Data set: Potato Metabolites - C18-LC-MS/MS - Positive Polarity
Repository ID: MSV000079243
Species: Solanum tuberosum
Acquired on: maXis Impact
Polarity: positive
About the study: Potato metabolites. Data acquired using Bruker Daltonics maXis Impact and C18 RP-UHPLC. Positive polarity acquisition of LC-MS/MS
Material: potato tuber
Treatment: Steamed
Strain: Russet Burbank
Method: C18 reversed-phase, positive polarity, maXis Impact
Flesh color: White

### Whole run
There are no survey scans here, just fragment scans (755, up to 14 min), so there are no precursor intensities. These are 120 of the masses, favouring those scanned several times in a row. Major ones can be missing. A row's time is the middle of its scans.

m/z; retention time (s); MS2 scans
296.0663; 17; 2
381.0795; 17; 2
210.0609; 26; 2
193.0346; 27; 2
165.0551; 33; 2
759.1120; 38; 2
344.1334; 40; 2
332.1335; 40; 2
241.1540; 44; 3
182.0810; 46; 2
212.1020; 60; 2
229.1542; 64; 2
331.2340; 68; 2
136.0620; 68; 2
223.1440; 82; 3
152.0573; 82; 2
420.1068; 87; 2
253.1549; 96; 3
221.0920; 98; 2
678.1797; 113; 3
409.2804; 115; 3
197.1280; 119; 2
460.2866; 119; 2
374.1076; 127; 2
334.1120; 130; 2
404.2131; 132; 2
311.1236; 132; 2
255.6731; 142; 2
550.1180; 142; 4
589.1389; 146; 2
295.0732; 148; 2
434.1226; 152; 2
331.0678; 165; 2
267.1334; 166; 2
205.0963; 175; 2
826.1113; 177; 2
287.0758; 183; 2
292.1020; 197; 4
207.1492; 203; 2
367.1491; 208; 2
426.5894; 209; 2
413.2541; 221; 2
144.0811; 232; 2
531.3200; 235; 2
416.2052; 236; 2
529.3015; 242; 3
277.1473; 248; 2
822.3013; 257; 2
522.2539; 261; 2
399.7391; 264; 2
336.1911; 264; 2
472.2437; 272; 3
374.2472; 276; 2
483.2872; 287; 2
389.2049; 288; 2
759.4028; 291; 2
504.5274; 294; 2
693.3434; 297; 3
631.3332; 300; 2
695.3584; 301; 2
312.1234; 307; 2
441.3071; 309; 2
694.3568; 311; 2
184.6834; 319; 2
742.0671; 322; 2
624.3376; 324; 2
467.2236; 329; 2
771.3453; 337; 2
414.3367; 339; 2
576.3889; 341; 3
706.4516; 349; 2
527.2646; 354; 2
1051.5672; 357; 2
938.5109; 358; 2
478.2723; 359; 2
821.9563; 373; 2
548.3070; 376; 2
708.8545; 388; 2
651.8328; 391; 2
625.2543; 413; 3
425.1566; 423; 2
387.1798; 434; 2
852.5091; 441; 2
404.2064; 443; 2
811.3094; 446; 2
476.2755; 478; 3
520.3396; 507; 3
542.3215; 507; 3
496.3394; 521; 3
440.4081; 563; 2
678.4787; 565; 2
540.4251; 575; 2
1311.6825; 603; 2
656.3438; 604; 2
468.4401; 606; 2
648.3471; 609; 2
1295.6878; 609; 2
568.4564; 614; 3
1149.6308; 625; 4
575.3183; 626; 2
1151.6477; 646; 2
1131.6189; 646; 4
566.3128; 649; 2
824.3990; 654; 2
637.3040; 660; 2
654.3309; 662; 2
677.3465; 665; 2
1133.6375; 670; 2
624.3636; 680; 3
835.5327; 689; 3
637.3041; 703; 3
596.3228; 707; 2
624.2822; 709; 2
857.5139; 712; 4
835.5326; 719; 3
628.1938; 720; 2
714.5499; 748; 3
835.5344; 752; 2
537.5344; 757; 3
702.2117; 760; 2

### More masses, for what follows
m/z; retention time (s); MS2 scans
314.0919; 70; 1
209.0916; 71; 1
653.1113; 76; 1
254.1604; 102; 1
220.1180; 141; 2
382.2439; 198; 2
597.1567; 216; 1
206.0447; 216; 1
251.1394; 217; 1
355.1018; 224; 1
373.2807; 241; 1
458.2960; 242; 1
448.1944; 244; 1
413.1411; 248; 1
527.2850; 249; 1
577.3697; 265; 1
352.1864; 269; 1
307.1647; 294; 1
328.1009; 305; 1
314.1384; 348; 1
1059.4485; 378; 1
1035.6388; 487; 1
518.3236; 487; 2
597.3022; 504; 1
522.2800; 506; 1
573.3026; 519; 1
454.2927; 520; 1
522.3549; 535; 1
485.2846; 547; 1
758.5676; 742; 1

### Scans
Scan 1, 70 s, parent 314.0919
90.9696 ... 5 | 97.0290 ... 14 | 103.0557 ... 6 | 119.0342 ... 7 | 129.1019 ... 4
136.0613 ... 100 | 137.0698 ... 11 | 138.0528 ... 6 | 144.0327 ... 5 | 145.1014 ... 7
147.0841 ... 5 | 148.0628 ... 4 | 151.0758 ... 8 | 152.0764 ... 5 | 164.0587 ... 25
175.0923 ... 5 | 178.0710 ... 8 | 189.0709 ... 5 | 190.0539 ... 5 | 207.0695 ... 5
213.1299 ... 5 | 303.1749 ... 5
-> [M+H]+ of C11H15N5O4S; a weak lead is 5'-Deoxy-5'-(methylsulfinyl)adenosine, C[S+]([O-])CC1OC(n2cnc3c(N)ncnc32)C(O)C1O or something close to it. Estimated probability 0.58.
Chance of each structure for C11H15N5O4S [M+H]+:
5'-Deoxy-5'-(methylsulfinyl)adenosine, C[S+]([O-])CC1OC(n2cnc3c(N)ncnc32)C(O)C1O 0.23
Nc1ncnc2c1ncn2C1OC(CO)C(O)C1OCS 0.05
not listed 0.72
Peaks:
190.0539 C7H12NO3S+
164.0587 C8H8N2O2+•
136.0613 C5H6N5+
97.0290 C5H5O2+

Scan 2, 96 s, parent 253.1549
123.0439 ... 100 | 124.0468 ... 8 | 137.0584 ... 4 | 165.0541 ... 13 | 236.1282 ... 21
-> Likely N-(4-aminobutyl)-3-(3,4-dihydroxyphenyl)propanimidic acid, NCCCCNC(=O)CCc1ccc(O)c(O)c1 (C13H20N2O3, [M+H]+). Estimated probability 0.73. Class: Phenols.
Chance of each structure for C13H20N2O3 [M+H]+:
N-(4-aminobutyl)-3-(3,4-dihydroxyphenyl)propanimidic acid, NCCCCNC(=O)CCc1ccc(O)c(O)c1 0.73
not listed 0.27
Peaks:
236.1282 C13H18NO3+
165.0541 C9H9O3+ from *C(=O)CCc1ccc(O)c(O)c1
123.0439 C7H7O2+ from *Cc1ccc(O)c(O)c1

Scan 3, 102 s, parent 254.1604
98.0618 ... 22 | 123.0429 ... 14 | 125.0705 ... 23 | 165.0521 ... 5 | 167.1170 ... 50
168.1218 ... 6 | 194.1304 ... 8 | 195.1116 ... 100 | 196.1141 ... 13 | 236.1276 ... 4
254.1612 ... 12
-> [M+H]+ of C11H19N5O2; a weak lead is Verpacamide A, NC(N)=NCCCC1NC(=O)C2CCCN2C1=O or something close to it. Estimated probability 0.64. Class: Carboxylic acids and derivatives.
Peaks:
254.1612 precursor
167.1170 C9H15N2O+
125.0705 C6H9N2O+
123.0429 C5H5N3O+•

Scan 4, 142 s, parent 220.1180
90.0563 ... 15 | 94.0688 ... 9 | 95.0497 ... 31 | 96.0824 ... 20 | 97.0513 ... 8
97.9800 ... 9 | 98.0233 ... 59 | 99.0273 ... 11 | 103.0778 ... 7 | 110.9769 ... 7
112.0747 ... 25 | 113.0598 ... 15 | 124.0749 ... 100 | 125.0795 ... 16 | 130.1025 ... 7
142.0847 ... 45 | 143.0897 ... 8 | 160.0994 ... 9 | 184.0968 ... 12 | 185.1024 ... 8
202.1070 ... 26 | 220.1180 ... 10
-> Likely pantothenic acid, CC(C)(CO)C(O)C(=O)NCCC(=O)O (C9H17NO5, [M+H]+). Estimated probability 0.74. Class: Organooxygen compounds.
Chance of each structure for C9H17NO5 [M+H]+:
pantothenic acid, CC(C)(CO)C(O)C(=O)NCCC(=O)O 0.74
not listed 0.26
Peaks:
220.1180 precursor
202.1070 C9H16NO4+
184.0968 C9H14NO3+
124.0749 C7H10NO+
113.0598 C6H9O2+
112.0747 C6H10NO+
98.0233 C4H4NO2+
95.0497 C6H7O+

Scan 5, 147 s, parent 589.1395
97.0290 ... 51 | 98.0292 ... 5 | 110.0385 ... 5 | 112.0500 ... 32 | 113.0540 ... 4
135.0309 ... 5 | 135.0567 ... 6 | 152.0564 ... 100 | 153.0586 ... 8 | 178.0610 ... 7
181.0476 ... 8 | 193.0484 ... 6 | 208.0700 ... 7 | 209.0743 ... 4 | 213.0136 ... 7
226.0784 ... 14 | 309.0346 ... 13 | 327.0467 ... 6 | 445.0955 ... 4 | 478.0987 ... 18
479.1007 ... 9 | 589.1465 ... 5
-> [M+H]+ of C19H25N8O12P; a weak lead is Nc1ccn(C2OC(COP(=O)(O)OC3C(CO)OC(n4cnc5c(=O)[nH]c(N)nc54)C3O)C(O)C2O)c(=O)n1 or something close to it. Estimated probability 0.52.
Chance of each structure for C19H25N8O12P [M+H]+:
Nc1ccn(C2OC(COP(=O)(O)OC3C(CO)OC(n4cnc5c(=O)[nH]c(N)nc54)C3O)C(O)C2O)c(=O)n1 0.14
N=c1ccn(C2OC(CO)C(O)C2OP(=O)(O)OCC2OC(n3cnc4c(O)nc(=N)[nH]c43)C(O)C2O)c(O)n1 0.12
Nc1ccn(C2OC(CO)C(OP(=O)(O)OCC3OC(n4cnc5c(=O)[nH]c(N)nc54)C(O)C3O)C2O)c(=O)n1 0.06
not listed 0.68
Peaks:
589.1465 precursor
479.1007 C13H20N8O10P+
178.0610 C8H8N3O2+
152.0564 C5H6N5O+
112.0500 C4H6N3O+
97.0290 C5H5O2+

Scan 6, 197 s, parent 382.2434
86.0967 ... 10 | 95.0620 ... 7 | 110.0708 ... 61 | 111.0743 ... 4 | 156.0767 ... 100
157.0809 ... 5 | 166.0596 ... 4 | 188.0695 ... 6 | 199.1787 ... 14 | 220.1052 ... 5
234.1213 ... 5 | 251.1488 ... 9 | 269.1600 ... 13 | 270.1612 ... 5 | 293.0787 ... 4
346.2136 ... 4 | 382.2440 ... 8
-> [M+H]+ of C18H31N5O4; a weak lead is CCC(C)C(NC(=O)C(N)CC(C)C)C(=O)NC(Cc1cnc[nH]1)C(=O)O or something close to it. Estimated probability 0.52. Class: Polypeptides.
Peaks:
382.2440 precursor
269.1600 C12H21N4O3+
251.1488 C12H19N4O2+
188.0695 C11H10NO2+
156.0767 C6H10N3O2+
110.0708 C5H8N3+
86.0967 C5H12N+

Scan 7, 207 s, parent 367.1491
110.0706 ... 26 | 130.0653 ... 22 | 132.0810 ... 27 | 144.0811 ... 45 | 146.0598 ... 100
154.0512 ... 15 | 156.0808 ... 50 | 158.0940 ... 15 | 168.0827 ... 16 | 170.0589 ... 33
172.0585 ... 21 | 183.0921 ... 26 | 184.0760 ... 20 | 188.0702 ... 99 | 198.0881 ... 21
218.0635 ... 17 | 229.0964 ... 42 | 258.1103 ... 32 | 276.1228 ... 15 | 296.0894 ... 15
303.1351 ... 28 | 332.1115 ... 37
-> C17H22N2O7, [M+H]+: 1-beta-D-Glucopyranosyl-L-tryptophan or an isomer (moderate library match). NC(Cc1cn(C2OC(CO)C(O)C(O)C2O)c2ccccc12)C(=O)O. Class: Nucleosides, nucleotides, and analogues / Nucleoside and nucleotide analogues.
Peaks:
332.1115 C17H18NO6+
303.1351 C16H19N2O4+
276.1228 C15H18NO4+
258.1103 C12H18O6+•
229.0964 C13H13N2O2+
198.0881 C10H14O4+•
188.0702 C11H10NO2+
184.0760 C12H10NO+
183.0921 C12H11N2+
170.0589 C11H8NO+
156.0808 C11H10N+
146.0598 C9H8NO+
144.0811 C10H10N+
132.0810 C9H10N+
130.0653 C9H8N+

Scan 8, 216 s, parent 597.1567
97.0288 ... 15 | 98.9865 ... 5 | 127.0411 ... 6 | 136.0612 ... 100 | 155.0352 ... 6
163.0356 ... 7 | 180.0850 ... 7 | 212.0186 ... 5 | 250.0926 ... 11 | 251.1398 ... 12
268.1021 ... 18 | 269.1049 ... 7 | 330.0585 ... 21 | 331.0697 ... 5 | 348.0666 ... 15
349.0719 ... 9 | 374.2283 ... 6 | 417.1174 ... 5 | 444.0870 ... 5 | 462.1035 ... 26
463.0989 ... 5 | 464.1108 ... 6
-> [M+H]+ of C20H25N10O10P; a weak lead is Nc1ncnc2c1ncn2C1OC(COP(=O)(O)OC2C(CO)OC(n3cnc4c(N)ncnc43)C2O)C(O)C1O or something close to it. Estimated probability 0.52. Class: Purine nucleotides.
Chance of each structure for C20H25N10O10P [M+H]+:
Nc1ncnc2c1ncn2C1OC(COP(=O)(O)OC2C(CO)OC(n3cnc4c(N)ncnc43)C2O)C(O)C1O 0.26
Nc1ncnc2c1ncn2C1OC(COP(=O)(O)OC2C(O)C(CO)OC2n2cnc3c(N)ncnc32)C(O)C1O 0.18
Nc1ncnc2c1ncn2C1OC(COP(=O)(O)OCC2OC(n3cnc4c(N)ncnc43)C(O)C2O)C(O)C1O 0.03
Nc1ncnc2c1ncn2C1OC(CO)C(OP(=O)(O)OC2C(CO)OC(n3cnc4c(N)ncnc43)C2O)C1O 0.03
not listed 0.50
Peaks:
97.0288 C5H5O2+

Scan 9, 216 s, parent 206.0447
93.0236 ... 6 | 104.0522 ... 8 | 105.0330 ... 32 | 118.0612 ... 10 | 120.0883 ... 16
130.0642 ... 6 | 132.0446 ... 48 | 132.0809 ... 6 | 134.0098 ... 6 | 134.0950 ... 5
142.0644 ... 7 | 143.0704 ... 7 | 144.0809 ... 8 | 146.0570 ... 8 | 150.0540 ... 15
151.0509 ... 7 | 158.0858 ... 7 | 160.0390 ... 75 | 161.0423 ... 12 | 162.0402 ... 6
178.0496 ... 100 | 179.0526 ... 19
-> [M+H]+ of C10H7NO4; best candidate, uncertain: xanthurenic acid, O=C(O)c1cc(O)c2cccc(O)c2n1. Estimated probability 0.61.
Chance of each structure for C10H7NO4 [M+H]+:
xanthurenic acid, O=C(O)c1cc(O)c2cccc(O)c2n1 0.61
6-hydroxykynurenic acid, O=C(O)c1cc(=O)c2cc(O)ccc2[nH]1 0.04
not listed 0.35
Peaks:
178.0496 C9H8NO3+
160.0390 C9H6NO2+
150.0540 C8H8NO2+
132.0446 C8H6NO+
105.0330 C7H5O+

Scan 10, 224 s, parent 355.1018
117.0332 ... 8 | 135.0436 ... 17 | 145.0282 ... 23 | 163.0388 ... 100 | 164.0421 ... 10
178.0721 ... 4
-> Chlorogenic Acid, C16H18O9, [M+H]+, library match (level 2). SMILES O=C(C=Cc1ccc(O)c(O)c1)OC1CC(O)(C(=O)O)CC(O)C1O Ambiguous: Cryptochlorogenic acid (O=C(C=Cc1ccc(O)c(O)c1)OC1C(O)CC(O)(C(=O)O)CC1O) fits too. Class: Organic oxygen compounds / Organooxygen compounds.
Peaks:
163.0388 C9H7O3+
145.0282 C9H5O2+
135.0436 C8H7O2+
117.0332 C8H5O+

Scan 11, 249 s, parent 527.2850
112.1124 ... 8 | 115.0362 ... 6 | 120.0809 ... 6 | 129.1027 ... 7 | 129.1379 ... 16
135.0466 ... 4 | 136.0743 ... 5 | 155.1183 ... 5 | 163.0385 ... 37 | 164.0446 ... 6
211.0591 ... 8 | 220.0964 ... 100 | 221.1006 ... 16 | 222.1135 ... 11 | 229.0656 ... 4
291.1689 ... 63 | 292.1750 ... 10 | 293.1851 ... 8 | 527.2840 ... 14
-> [M+H]+ of C28H38N4O6; best candidate, uncertain: O=C(C=Cc1ccc(O)c(O)c1)NCCCNCCCCNCCCNC(=O)C=Cc1ccc(O)c(O)c1. Estimated probability 0.61. Class: Cinnamic acids and derivatives.
Chance of each structure for C28H38N4O6 [M+H]+:
O=C(C=Cc1ccc(O)c(O)c1)NCCCNCCCCNCCCNC(=O)C=Cc1ccc(O)c(O)c1 0.61
NCCCNCCCCN(CCCNC(=O)C=Cc1ccc(O)c(O)c1)C(=O)C=Cc1ccc(O)c(O)c1 0.04
NCCCN(CCCCN(CCCN)C(=O)C=Cc1ccc(O)c(O)c1)C(=O)C=Cc1ccc(O)c(O)c1 0.04
not listed 0.31
Peaks:
527.2840 precursor
293.1851 C16H25N2O3+
291.1689 C16H23N2O3+
229.0656 C17H9O+
222.1135 C12H16NO3+
220.0964 C12H14NO3+
211.0591 C10H11O5+
163.0385 C9H7O3+
155.1183 C8H15N2O+
129.1379 C7H17N2+
120.0809 C8H10N+
112.1124 C7H14N+

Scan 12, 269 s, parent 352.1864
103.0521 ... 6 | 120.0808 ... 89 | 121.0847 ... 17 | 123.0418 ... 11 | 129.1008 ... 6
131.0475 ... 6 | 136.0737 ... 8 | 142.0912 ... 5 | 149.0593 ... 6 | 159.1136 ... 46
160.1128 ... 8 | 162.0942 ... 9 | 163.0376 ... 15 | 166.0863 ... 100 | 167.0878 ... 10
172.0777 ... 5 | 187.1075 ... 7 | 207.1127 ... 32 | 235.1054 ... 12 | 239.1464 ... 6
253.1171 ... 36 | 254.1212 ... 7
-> [M+H]+ of C17H25N3O5; a weak lead is Val-Ser-Phe, CC(C)C(N)C(=O)NC(CO)C(=O)NC(Cc1ccccc1)C(=O)O or something close to it. Estimated probability 0.53. Class: Polypeptides.
Peaks:
253.1171 C12H17N2O4+
207.1127 C11H15N2O2+
187.1075 C8H15N2O3+
166.0863 C9H12NO2+
163.0376 C7H5N3O2+•
160.1128 C11H14N+
159.1136 C7H15N2O2+
149.0593 C9H9O2+
123.0418 C5H5N3O+•
120.0808 C8H10N+

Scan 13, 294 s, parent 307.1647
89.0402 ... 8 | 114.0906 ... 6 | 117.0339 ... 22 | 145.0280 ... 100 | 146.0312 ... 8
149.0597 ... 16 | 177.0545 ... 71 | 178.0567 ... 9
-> Tentative: N-(4-acetamidobutyl)-3-(4-hydroxy-3-methoxyphenyl)prop-2-enamide (C16H22N2O4, [M+H]+), O=C(C)NCCCCNC(=O)C=Cc1ccc(O)c(OC)c1, or a close isomer. Class: Phenylpropanoids and polyketides > Cinnamic acids and derivatives.
Peaks:
177.0545 C10H9O3+
149.0597 C9H9O2+
145.0280 C9H5O2+
117.0339 C8H5O+
114.0906 C6H12NO+

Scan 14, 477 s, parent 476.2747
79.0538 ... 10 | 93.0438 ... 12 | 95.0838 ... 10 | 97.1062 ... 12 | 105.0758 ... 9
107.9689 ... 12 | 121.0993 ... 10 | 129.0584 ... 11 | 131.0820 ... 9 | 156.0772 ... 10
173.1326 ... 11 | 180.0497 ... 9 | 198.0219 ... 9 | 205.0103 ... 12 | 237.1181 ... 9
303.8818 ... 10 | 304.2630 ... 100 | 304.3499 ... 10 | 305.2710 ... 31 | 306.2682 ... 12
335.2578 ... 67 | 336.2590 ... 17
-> Lipid: LPE 18:3 (C23H42NO7P, [M+H]+).
Peaks:
335.2578 C21H35O3+
305.2710 C20H35NO+•
304.2630 C20H34NO+
173.1326 C13H17+
79.0538 C6H7+

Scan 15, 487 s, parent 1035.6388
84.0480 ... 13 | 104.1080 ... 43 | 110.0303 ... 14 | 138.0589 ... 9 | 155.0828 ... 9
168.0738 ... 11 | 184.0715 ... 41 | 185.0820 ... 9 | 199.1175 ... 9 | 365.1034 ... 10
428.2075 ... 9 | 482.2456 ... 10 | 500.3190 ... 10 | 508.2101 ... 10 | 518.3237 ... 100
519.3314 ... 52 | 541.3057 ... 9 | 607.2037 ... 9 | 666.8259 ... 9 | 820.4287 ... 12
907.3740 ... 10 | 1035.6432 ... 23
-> Tentatively the lipid LPC 18:3 (C26H48NO7P, [2M+H]+). Another ion of the same compound would help confirm this. Estimated probability 0.57.
Peaks:
1035.6432 precursor
820.4287 C40H70O13P2+•
428.2075 C24H30NO6+
155.0828 C5H16O3P+

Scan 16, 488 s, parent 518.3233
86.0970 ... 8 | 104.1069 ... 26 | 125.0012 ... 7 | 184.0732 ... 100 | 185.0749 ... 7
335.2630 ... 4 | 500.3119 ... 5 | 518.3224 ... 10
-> Comes out with scan 15, and the two masses fit one molecule, C26H48NO7P, as [2M+H]+ there and [M+H]+ here. Lipid: LPC 18:3 (C26H48NO7P, [M+H]+).
Peaks:
518.3224 precursor
500.3119 C26H47NO6P+
184.0732 C5H15NO4P+
104.1069 C5H14NO+
86.0970 C5H12N+

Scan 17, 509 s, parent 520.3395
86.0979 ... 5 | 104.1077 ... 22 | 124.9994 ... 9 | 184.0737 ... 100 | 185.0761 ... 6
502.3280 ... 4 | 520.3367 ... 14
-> Fragments are those of a lysophosphatidylcholine. Mass fits LPC 18:2, C26H50NO7P, as [M+H]+.
Peaks:
520.3367 precursor
502.3280 C26H49NO6P+
184.0737 C5H15NO4P+
124.9994 C2H6O4P+
104.1077 C5H14NO+

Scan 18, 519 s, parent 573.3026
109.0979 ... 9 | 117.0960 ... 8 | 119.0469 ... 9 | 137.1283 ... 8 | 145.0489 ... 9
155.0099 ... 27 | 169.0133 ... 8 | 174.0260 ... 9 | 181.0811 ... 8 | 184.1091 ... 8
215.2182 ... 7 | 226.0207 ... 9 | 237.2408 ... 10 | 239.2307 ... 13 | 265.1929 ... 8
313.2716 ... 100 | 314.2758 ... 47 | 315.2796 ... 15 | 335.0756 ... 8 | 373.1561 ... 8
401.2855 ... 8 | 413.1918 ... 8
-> Probably LPI 16:0, C25H49O12P, as [M+H]+. Estimated probability 0.74.
Peaks:
413.1918 C17H34O9P+
313.2716 C19H37O3+
265.1929 C13H30O3P+
169.0133 C7H5O5+
155.0099 C3H8O5P+
145.0489 C6H9O4+

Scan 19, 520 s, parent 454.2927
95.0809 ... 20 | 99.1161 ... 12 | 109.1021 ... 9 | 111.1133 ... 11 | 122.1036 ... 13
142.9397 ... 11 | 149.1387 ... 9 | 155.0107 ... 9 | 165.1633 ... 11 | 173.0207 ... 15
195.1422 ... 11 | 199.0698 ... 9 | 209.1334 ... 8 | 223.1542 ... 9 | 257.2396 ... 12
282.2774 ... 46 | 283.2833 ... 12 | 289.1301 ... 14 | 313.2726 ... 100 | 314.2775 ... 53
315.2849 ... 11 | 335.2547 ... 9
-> Tentatively the lipid LPE 16:0 (C21H44NO7P, [M+H]+). Estimated probability 0.61.
Peaks:
313.2726 C19H37O3+
282.2774 C18H36NO+
209.1334 C16H17+
173.0207 C3H10O6P+
165.1633 C12H21+
155.0107 C3H8O5P+
99.1161 C7H15+

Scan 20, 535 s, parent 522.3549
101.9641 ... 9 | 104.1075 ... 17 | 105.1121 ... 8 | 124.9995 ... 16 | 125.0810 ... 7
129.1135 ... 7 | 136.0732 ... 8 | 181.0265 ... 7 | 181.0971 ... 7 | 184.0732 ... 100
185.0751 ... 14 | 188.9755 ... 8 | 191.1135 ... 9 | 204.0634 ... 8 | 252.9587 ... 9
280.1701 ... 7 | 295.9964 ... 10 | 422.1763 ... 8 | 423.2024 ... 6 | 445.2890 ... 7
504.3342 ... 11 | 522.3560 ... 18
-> Lipid: LPC 18:1 (C26H52NO7P, [M+H]+).
Peaks:
522.3560 precursor
280.1701 C19H22NO+
204.0634 C4H15NO6P+
184.0732 C5H15NO4P+
181.0265 C5H10O5P+
124.9995 C2H6O4P+
104.1075 C5H14NO+

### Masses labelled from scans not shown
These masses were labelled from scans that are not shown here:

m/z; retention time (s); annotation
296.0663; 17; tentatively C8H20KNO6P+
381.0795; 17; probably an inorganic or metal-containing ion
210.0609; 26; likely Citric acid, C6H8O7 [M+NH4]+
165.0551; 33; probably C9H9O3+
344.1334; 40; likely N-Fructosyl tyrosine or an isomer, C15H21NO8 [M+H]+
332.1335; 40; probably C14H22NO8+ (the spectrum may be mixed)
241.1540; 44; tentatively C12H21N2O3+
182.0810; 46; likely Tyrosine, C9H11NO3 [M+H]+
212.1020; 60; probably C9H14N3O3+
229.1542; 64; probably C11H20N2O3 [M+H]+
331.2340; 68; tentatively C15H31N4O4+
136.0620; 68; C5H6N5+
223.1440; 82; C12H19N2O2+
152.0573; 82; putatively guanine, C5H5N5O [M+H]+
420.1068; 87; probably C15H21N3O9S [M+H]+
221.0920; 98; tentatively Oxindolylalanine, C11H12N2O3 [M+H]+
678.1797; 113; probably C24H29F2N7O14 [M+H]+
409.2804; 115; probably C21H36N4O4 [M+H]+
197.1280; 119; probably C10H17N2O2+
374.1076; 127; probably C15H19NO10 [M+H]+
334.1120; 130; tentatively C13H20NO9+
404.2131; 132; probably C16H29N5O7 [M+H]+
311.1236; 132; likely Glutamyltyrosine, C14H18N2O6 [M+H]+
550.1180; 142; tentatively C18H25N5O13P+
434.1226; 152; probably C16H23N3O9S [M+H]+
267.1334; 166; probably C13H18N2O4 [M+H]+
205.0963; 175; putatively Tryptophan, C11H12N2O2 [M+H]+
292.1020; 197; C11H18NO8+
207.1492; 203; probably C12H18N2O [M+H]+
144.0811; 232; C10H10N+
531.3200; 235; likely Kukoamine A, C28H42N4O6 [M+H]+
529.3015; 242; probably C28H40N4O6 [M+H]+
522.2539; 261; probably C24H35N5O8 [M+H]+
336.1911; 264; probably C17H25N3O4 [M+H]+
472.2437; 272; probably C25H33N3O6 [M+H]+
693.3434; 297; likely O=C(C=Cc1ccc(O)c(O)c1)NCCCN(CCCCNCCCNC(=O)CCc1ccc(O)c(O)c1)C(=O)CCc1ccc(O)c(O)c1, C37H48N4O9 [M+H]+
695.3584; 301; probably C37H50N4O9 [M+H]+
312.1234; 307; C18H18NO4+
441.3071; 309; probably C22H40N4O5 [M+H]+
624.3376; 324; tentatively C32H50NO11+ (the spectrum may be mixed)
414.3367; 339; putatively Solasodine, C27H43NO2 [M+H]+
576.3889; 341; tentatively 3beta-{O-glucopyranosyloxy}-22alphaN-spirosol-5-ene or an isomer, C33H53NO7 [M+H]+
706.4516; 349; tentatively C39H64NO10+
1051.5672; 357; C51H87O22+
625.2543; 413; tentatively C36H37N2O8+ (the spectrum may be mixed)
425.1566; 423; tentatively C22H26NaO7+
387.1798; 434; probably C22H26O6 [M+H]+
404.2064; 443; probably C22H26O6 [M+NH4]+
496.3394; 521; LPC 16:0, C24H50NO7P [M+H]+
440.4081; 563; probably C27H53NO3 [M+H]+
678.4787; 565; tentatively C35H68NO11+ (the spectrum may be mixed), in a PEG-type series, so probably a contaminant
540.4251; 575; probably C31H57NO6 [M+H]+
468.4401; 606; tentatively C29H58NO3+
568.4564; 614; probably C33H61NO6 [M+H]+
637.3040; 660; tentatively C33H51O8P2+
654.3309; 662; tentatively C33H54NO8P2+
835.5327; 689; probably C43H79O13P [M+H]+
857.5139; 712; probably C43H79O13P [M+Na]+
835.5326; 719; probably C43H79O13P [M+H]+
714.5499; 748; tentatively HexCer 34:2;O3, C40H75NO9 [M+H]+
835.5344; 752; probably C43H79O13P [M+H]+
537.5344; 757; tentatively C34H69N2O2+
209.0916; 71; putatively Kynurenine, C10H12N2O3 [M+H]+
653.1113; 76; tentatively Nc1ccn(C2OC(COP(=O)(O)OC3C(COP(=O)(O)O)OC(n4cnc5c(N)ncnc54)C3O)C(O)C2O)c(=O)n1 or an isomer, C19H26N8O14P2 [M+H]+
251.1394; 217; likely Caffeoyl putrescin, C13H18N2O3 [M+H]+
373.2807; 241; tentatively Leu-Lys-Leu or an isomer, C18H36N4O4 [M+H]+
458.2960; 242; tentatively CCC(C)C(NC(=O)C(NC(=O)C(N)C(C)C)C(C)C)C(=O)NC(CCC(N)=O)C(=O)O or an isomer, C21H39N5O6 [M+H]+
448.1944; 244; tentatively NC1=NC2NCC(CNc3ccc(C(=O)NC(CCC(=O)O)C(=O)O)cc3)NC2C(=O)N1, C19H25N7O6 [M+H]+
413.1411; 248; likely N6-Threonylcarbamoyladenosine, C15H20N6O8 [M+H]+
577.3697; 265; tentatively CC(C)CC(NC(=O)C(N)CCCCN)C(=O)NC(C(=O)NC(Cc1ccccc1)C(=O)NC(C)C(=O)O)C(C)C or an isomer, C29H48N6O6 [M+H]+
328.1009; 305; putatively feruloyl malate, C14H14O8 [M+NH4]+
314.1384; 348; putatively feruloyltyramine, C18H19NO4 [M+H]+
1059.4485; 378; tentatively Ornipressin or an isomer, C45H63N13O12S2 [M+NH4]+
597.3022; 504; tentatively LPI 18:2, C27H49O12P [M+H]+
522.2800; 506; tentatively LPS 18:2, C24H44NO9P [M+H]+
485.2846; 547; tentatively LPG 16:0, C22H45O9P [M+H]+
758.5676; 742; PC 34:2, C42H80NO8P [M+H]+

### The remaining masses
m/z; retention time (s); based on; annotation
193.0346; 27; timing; probably [M+H]+ of the molecule that gives 210.0609 (likely Citric acid)
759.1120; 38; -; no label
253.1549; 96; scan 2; likely N-(4-aminobutyl)-3-(3,4-dihydroxyphenyl)propanimidic acid, C13H20N2O3 [M+H]+
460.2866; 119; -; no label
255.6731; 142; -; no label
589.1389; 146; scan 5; tentatively Nc1ccn(C2OC(COP(=O)(O)OC3C(CO)OC(n4cnc5c(=O)[nH]c(N)nc54)C3O)C(O)C2O)c(=O)n1 or an isomer, C19H25N8O12P [M+H]+
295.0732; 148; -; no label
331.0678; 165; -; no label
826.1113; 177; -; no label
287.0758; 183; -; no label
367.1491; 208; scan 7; tentatively 1-beta-D-Glucopyranosyl-L-tryptophan or an isomer, C17H22N2O7 [M+H]+
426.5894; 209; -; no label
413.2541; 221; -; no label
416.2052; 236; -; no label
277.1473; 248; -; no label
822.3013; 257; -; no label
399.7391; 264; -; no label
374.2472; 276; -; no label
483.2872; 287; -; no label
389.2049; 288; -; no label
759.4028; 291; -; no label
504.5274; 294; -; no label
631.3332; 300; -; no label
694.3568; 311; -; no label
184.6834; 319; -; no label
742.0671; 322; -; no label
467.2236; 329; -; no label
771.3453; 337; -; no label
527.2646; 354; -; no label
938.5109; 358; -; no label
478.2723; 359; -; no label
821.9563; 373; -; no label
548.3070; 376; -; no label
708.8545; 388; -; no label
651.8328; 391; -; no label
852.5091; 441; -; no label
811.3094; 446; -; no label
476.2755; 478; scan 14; LPE 18:3, C23H42NO7P [M+H]+
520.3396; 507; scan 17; LPC 18:2, C26H50NO7P [M+H]+
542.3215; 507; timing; probably [M+Na]+ of the molecule that gives 520.3396 (LPC 18:2)
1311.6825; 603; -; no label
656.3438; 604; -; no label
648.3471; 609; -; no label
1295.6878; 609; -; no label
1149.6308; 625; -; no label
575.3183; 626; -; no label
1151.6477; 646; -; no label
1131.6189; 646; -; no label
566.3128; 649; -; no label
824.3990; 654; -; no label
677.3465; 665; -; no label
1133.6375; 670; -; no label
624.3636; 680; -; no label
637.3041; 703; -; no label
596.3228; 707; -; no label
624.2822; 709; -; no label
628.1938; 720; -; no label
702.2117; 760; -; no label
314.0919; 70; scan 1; tentatively 5'-Deoxy-5'-(methylsulfinyl)adenosine or an isomer, C11H15N5O4S [M+H]+
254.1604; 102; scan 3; tentatively Verpacamide A or an isomer, C11H19N5O2 [M+H]+
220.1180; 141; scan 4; likely pantothenic acid, C9H17NO5 [M+H]+
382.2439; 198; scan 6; tentatively CCC(C)C(NC(=O)C(N)CC(C)C)C(=O)NC(Cc1cnc[nH]1)C(=O)O or an isomer, C18H31N5O4 [M+H]+
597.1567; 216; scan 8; tentatively Nc1ncnc2c1ncn2C1OC(COP(=O)(O)OC2C(CO)OC(n3cnc4c(N)ncnc43)C2O)C(O)C1O or an isomer, C20H25N10O10P [M+H]+
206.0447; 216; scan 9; tentatively xanthurenic acid, C10H7NO4 [M+H]+
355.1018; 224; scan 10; putatively Chlorogenic Acid or an isomer, C16H18O9 [M+H]+
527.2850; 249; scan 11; tentatively O=C(C=Cc1ccc(O)c(O)c1)NCCCNCCCCNCCCNC(=O)C=Cc1ccc(O)c(O)c1, C28H38N4O6 [M+H]+
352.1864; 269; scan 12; tentatively Val-Ser-Phe or an isomer, C17H25N3O5 [M+H]+
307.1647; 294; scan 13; tentatively N-(4-acetamidobutyl)-3-(4-hydroxy-3-methoxyphenyl)prop-2-enamide or an isomer, C16H22N2O4 [M+H]+
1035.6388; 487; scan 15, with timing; probably [2M+H]+ of the molecule that gives 518.3236 (LPC 18:3)
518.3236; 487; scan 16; LPC 18:3, C26H48NO7P [M+H]+
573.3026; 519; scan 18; likely LPI 16:0, C25H49O12P [M+H]+
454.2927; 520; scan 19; tentatively LPE 16:0, C21H44NO7P [M+H]+
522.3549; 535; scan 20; LPC 18:1, C26H52NO7P [M+H]+

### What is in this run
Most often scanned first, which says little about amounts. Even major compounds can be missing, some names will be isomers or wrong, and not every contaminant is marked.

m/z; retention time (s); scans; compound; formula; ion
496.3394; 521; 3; LPC 16:0; C24H50NO7P; [M+H]+
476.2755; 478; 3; LPE 18:3; C23H42NO7P; [M+H]+
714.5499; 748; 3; tentatively HexCer 34:2;O3; C40H75NO9; [M+H]+
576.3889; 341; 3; tentatively 3beta-{O-glucopyranosyloxy}-22alphaN-spirosol-5-ene or an isomer; C33H53NO7; [M+H]+
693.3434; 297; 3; likely O=C(C=Cc1ccc(O)c(O)c1)NCCCN(CCCCNCCCNC(=O)CCc1ccc(O)c(O)c1)C(=O)CCc1ccc(O)c(O)c1; C37H48N4O9; [M+H]+
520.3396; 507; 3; LPC 18:2; C26H50NO7P; [M+H]+
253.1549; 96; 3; likely N-(4-aminobutyl)-3-(3,4-dihydroxyphenyl)propanimidic acid; C13H20N2O3; [M+H]+
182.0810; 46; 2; likely Tyrosine; C9H11NO3; [M+H]+
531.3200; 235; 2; likely Kukoamine A; C28H42N4O6; [M+H]+
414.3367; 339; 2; putatively Solasodine; C27H43NO2; [M+H]+
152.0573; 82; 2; putatively guanine; C5H5N5O; [M+H]+
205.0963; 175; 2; putatively Tryptophan; C11H12N2O2; [M+H]+
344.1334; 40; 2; likely N-Fructosyl tyrosine or an isomer; C15H21NO8; [M+H]+
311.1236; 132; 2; likely Glutamyltyrosine; C14H18N2O6; [M+H]+
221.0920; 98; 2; tentatively Oxindolylalanine; C11H12N2O3; [M+H]+
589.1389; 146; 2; tentatively Nc1ccn(C2OC(COP(=O)(O)OC3C(CO)OC(n4cnc5c(=O)[nH]c(N)nc54)C3O)C(O)C2O)c(=O)n1 or an isomer; C19H25N8O12P; [M+H]+
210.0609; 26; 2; likely Citric acid; C6H8O7; [M+NH4]+
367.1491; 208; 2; tentatively 1-beta-D-Glucopyranosyl-L-tryptophan or an isomer; C17H22N2O7; [M+H]+
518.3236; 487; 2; LPC 18:3; C26H48NO7P; [M+H]+
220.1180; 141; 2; likely pantothenic acid; C9H17NO5; [M+H]+
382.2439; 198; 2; tentatively CCC(C)C(NC(=O)C(N)CC(C)C)C(=O)NC(Cc1cnc[nH]1)C(=O)O or an isomer; C18H31N5O4; [M+H]+
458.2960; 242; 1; tentatively CCC(C)C(NC(=O)C(NC(=O)C(N)C(C)C)C(C)C)C(=O)NC(CCC(N)=O)C(=O)O or an isomer; C21H39N5O6; [M+H]+
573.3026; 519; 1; likely LPI 16:0; C25H49O12P; [M+H]+
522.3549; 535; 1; LPC 18:1; C26H52NO7P; [M+H]+
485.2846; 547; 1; tentatively LPG 16:0; C22H45O9P; [M+H]+
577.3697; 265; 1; tentatively CC(C)CC(NC(=O)C(N)CCCCN)C(=O)NC(C(=O)NC(Cc1ccccc1)C(=O)NC(C)C(=O)O)C(C)C or an isomer; C29H48N6O6; [M+H]+
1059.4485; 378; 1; tentatively Ornipressin or an isomer; C45H63N13O12S2; [M+NH4]+
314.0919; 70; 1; tentatively 5'-Deoxy-5'-(methylsulfinyl)adenosine or an isomer; C11H15N5O4S; [M+H]+
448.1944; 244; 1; tentatively NC1=NC2NCC(CNc3ccc(C(=O)NC(CCC(=O)O)C(=O)O)cc3)NC2C(=O)N1; C19H25N7O6; [M+H]+
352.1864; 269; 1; tentatively Val-Ser-Phe or an isomer; C17H25N3O5; [M+H]+
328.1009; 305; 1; putatively feruloyl malate; C14H14O8; [M+NH4]+
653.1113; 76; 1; tentatively Nc1ccn(C2OC(COP(=O)(O)OC3C(COP(=O)(O)O)OC(n4cnc5c(N)ncnc54)C3O)C(O)C2O)c(=O)n1 or an isomer; C19H26N8O14P2; [M+H]+
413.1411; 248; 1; likely N6-Threonylcarbamoyladenosine; C15H20N6O8; [M+H]+
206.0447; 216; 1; tentatively xanthurenic acid; C10H7NO4; [M+H]+
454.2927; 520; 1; tentatively LPE 16:0; C21H44NO7P; [M+H]+
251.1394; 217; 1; likely Caffeoyl putrescin; C13H18N2O3; [M+H]+
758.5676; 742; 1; PC 34:2; C42H80NO8P; [M+H]+
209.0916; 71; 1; putatively Kynurenine; C10H12N2O3; [M+H]+
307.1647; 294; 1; tentatively N-(4-acetamidobutyl)-3-(4-hydroxy-3-methoxyphenyl)prop-2-enamide or an isomer; C16H22N2O4; [M+H]+
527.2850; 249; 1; tentatively O=C(C=Cc1ccc(O)c(O)c1)NCCCNCCCCNCCCNC(=O)C=Cc1ccc(O)c(O)c1; C28H38N4O6; [M+H]+
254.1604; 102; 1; tentatively Verpacamide A or an isomer; C11H19N5O2; [M+H]+
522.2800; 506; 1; tentatively LPS 18:2; C24H44NO9P; [M+H]+
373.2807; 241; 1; tentatively Leu-Lys-Leu or an isomer; C18H36N4O4; [M+H]+
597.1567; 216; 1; tentatively Nc1ncnc2c1ncn2C1OC(COP(=O)(O)OC2C(CO)OC(n3cnc4c(N)ncnc43)C2O)C(O)C1O or an isomer; C20H25N10O10P; [M+H]+
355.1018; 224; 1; putatively Chlorogenic Acid or an isomer; C16H18O9; [M+H]+
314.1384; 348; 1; putatively feruloyltyramine; C18H19NO4; [M+H]+
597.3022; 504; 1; tentatively LPI 18:2; C27H49O12P; [M+H]+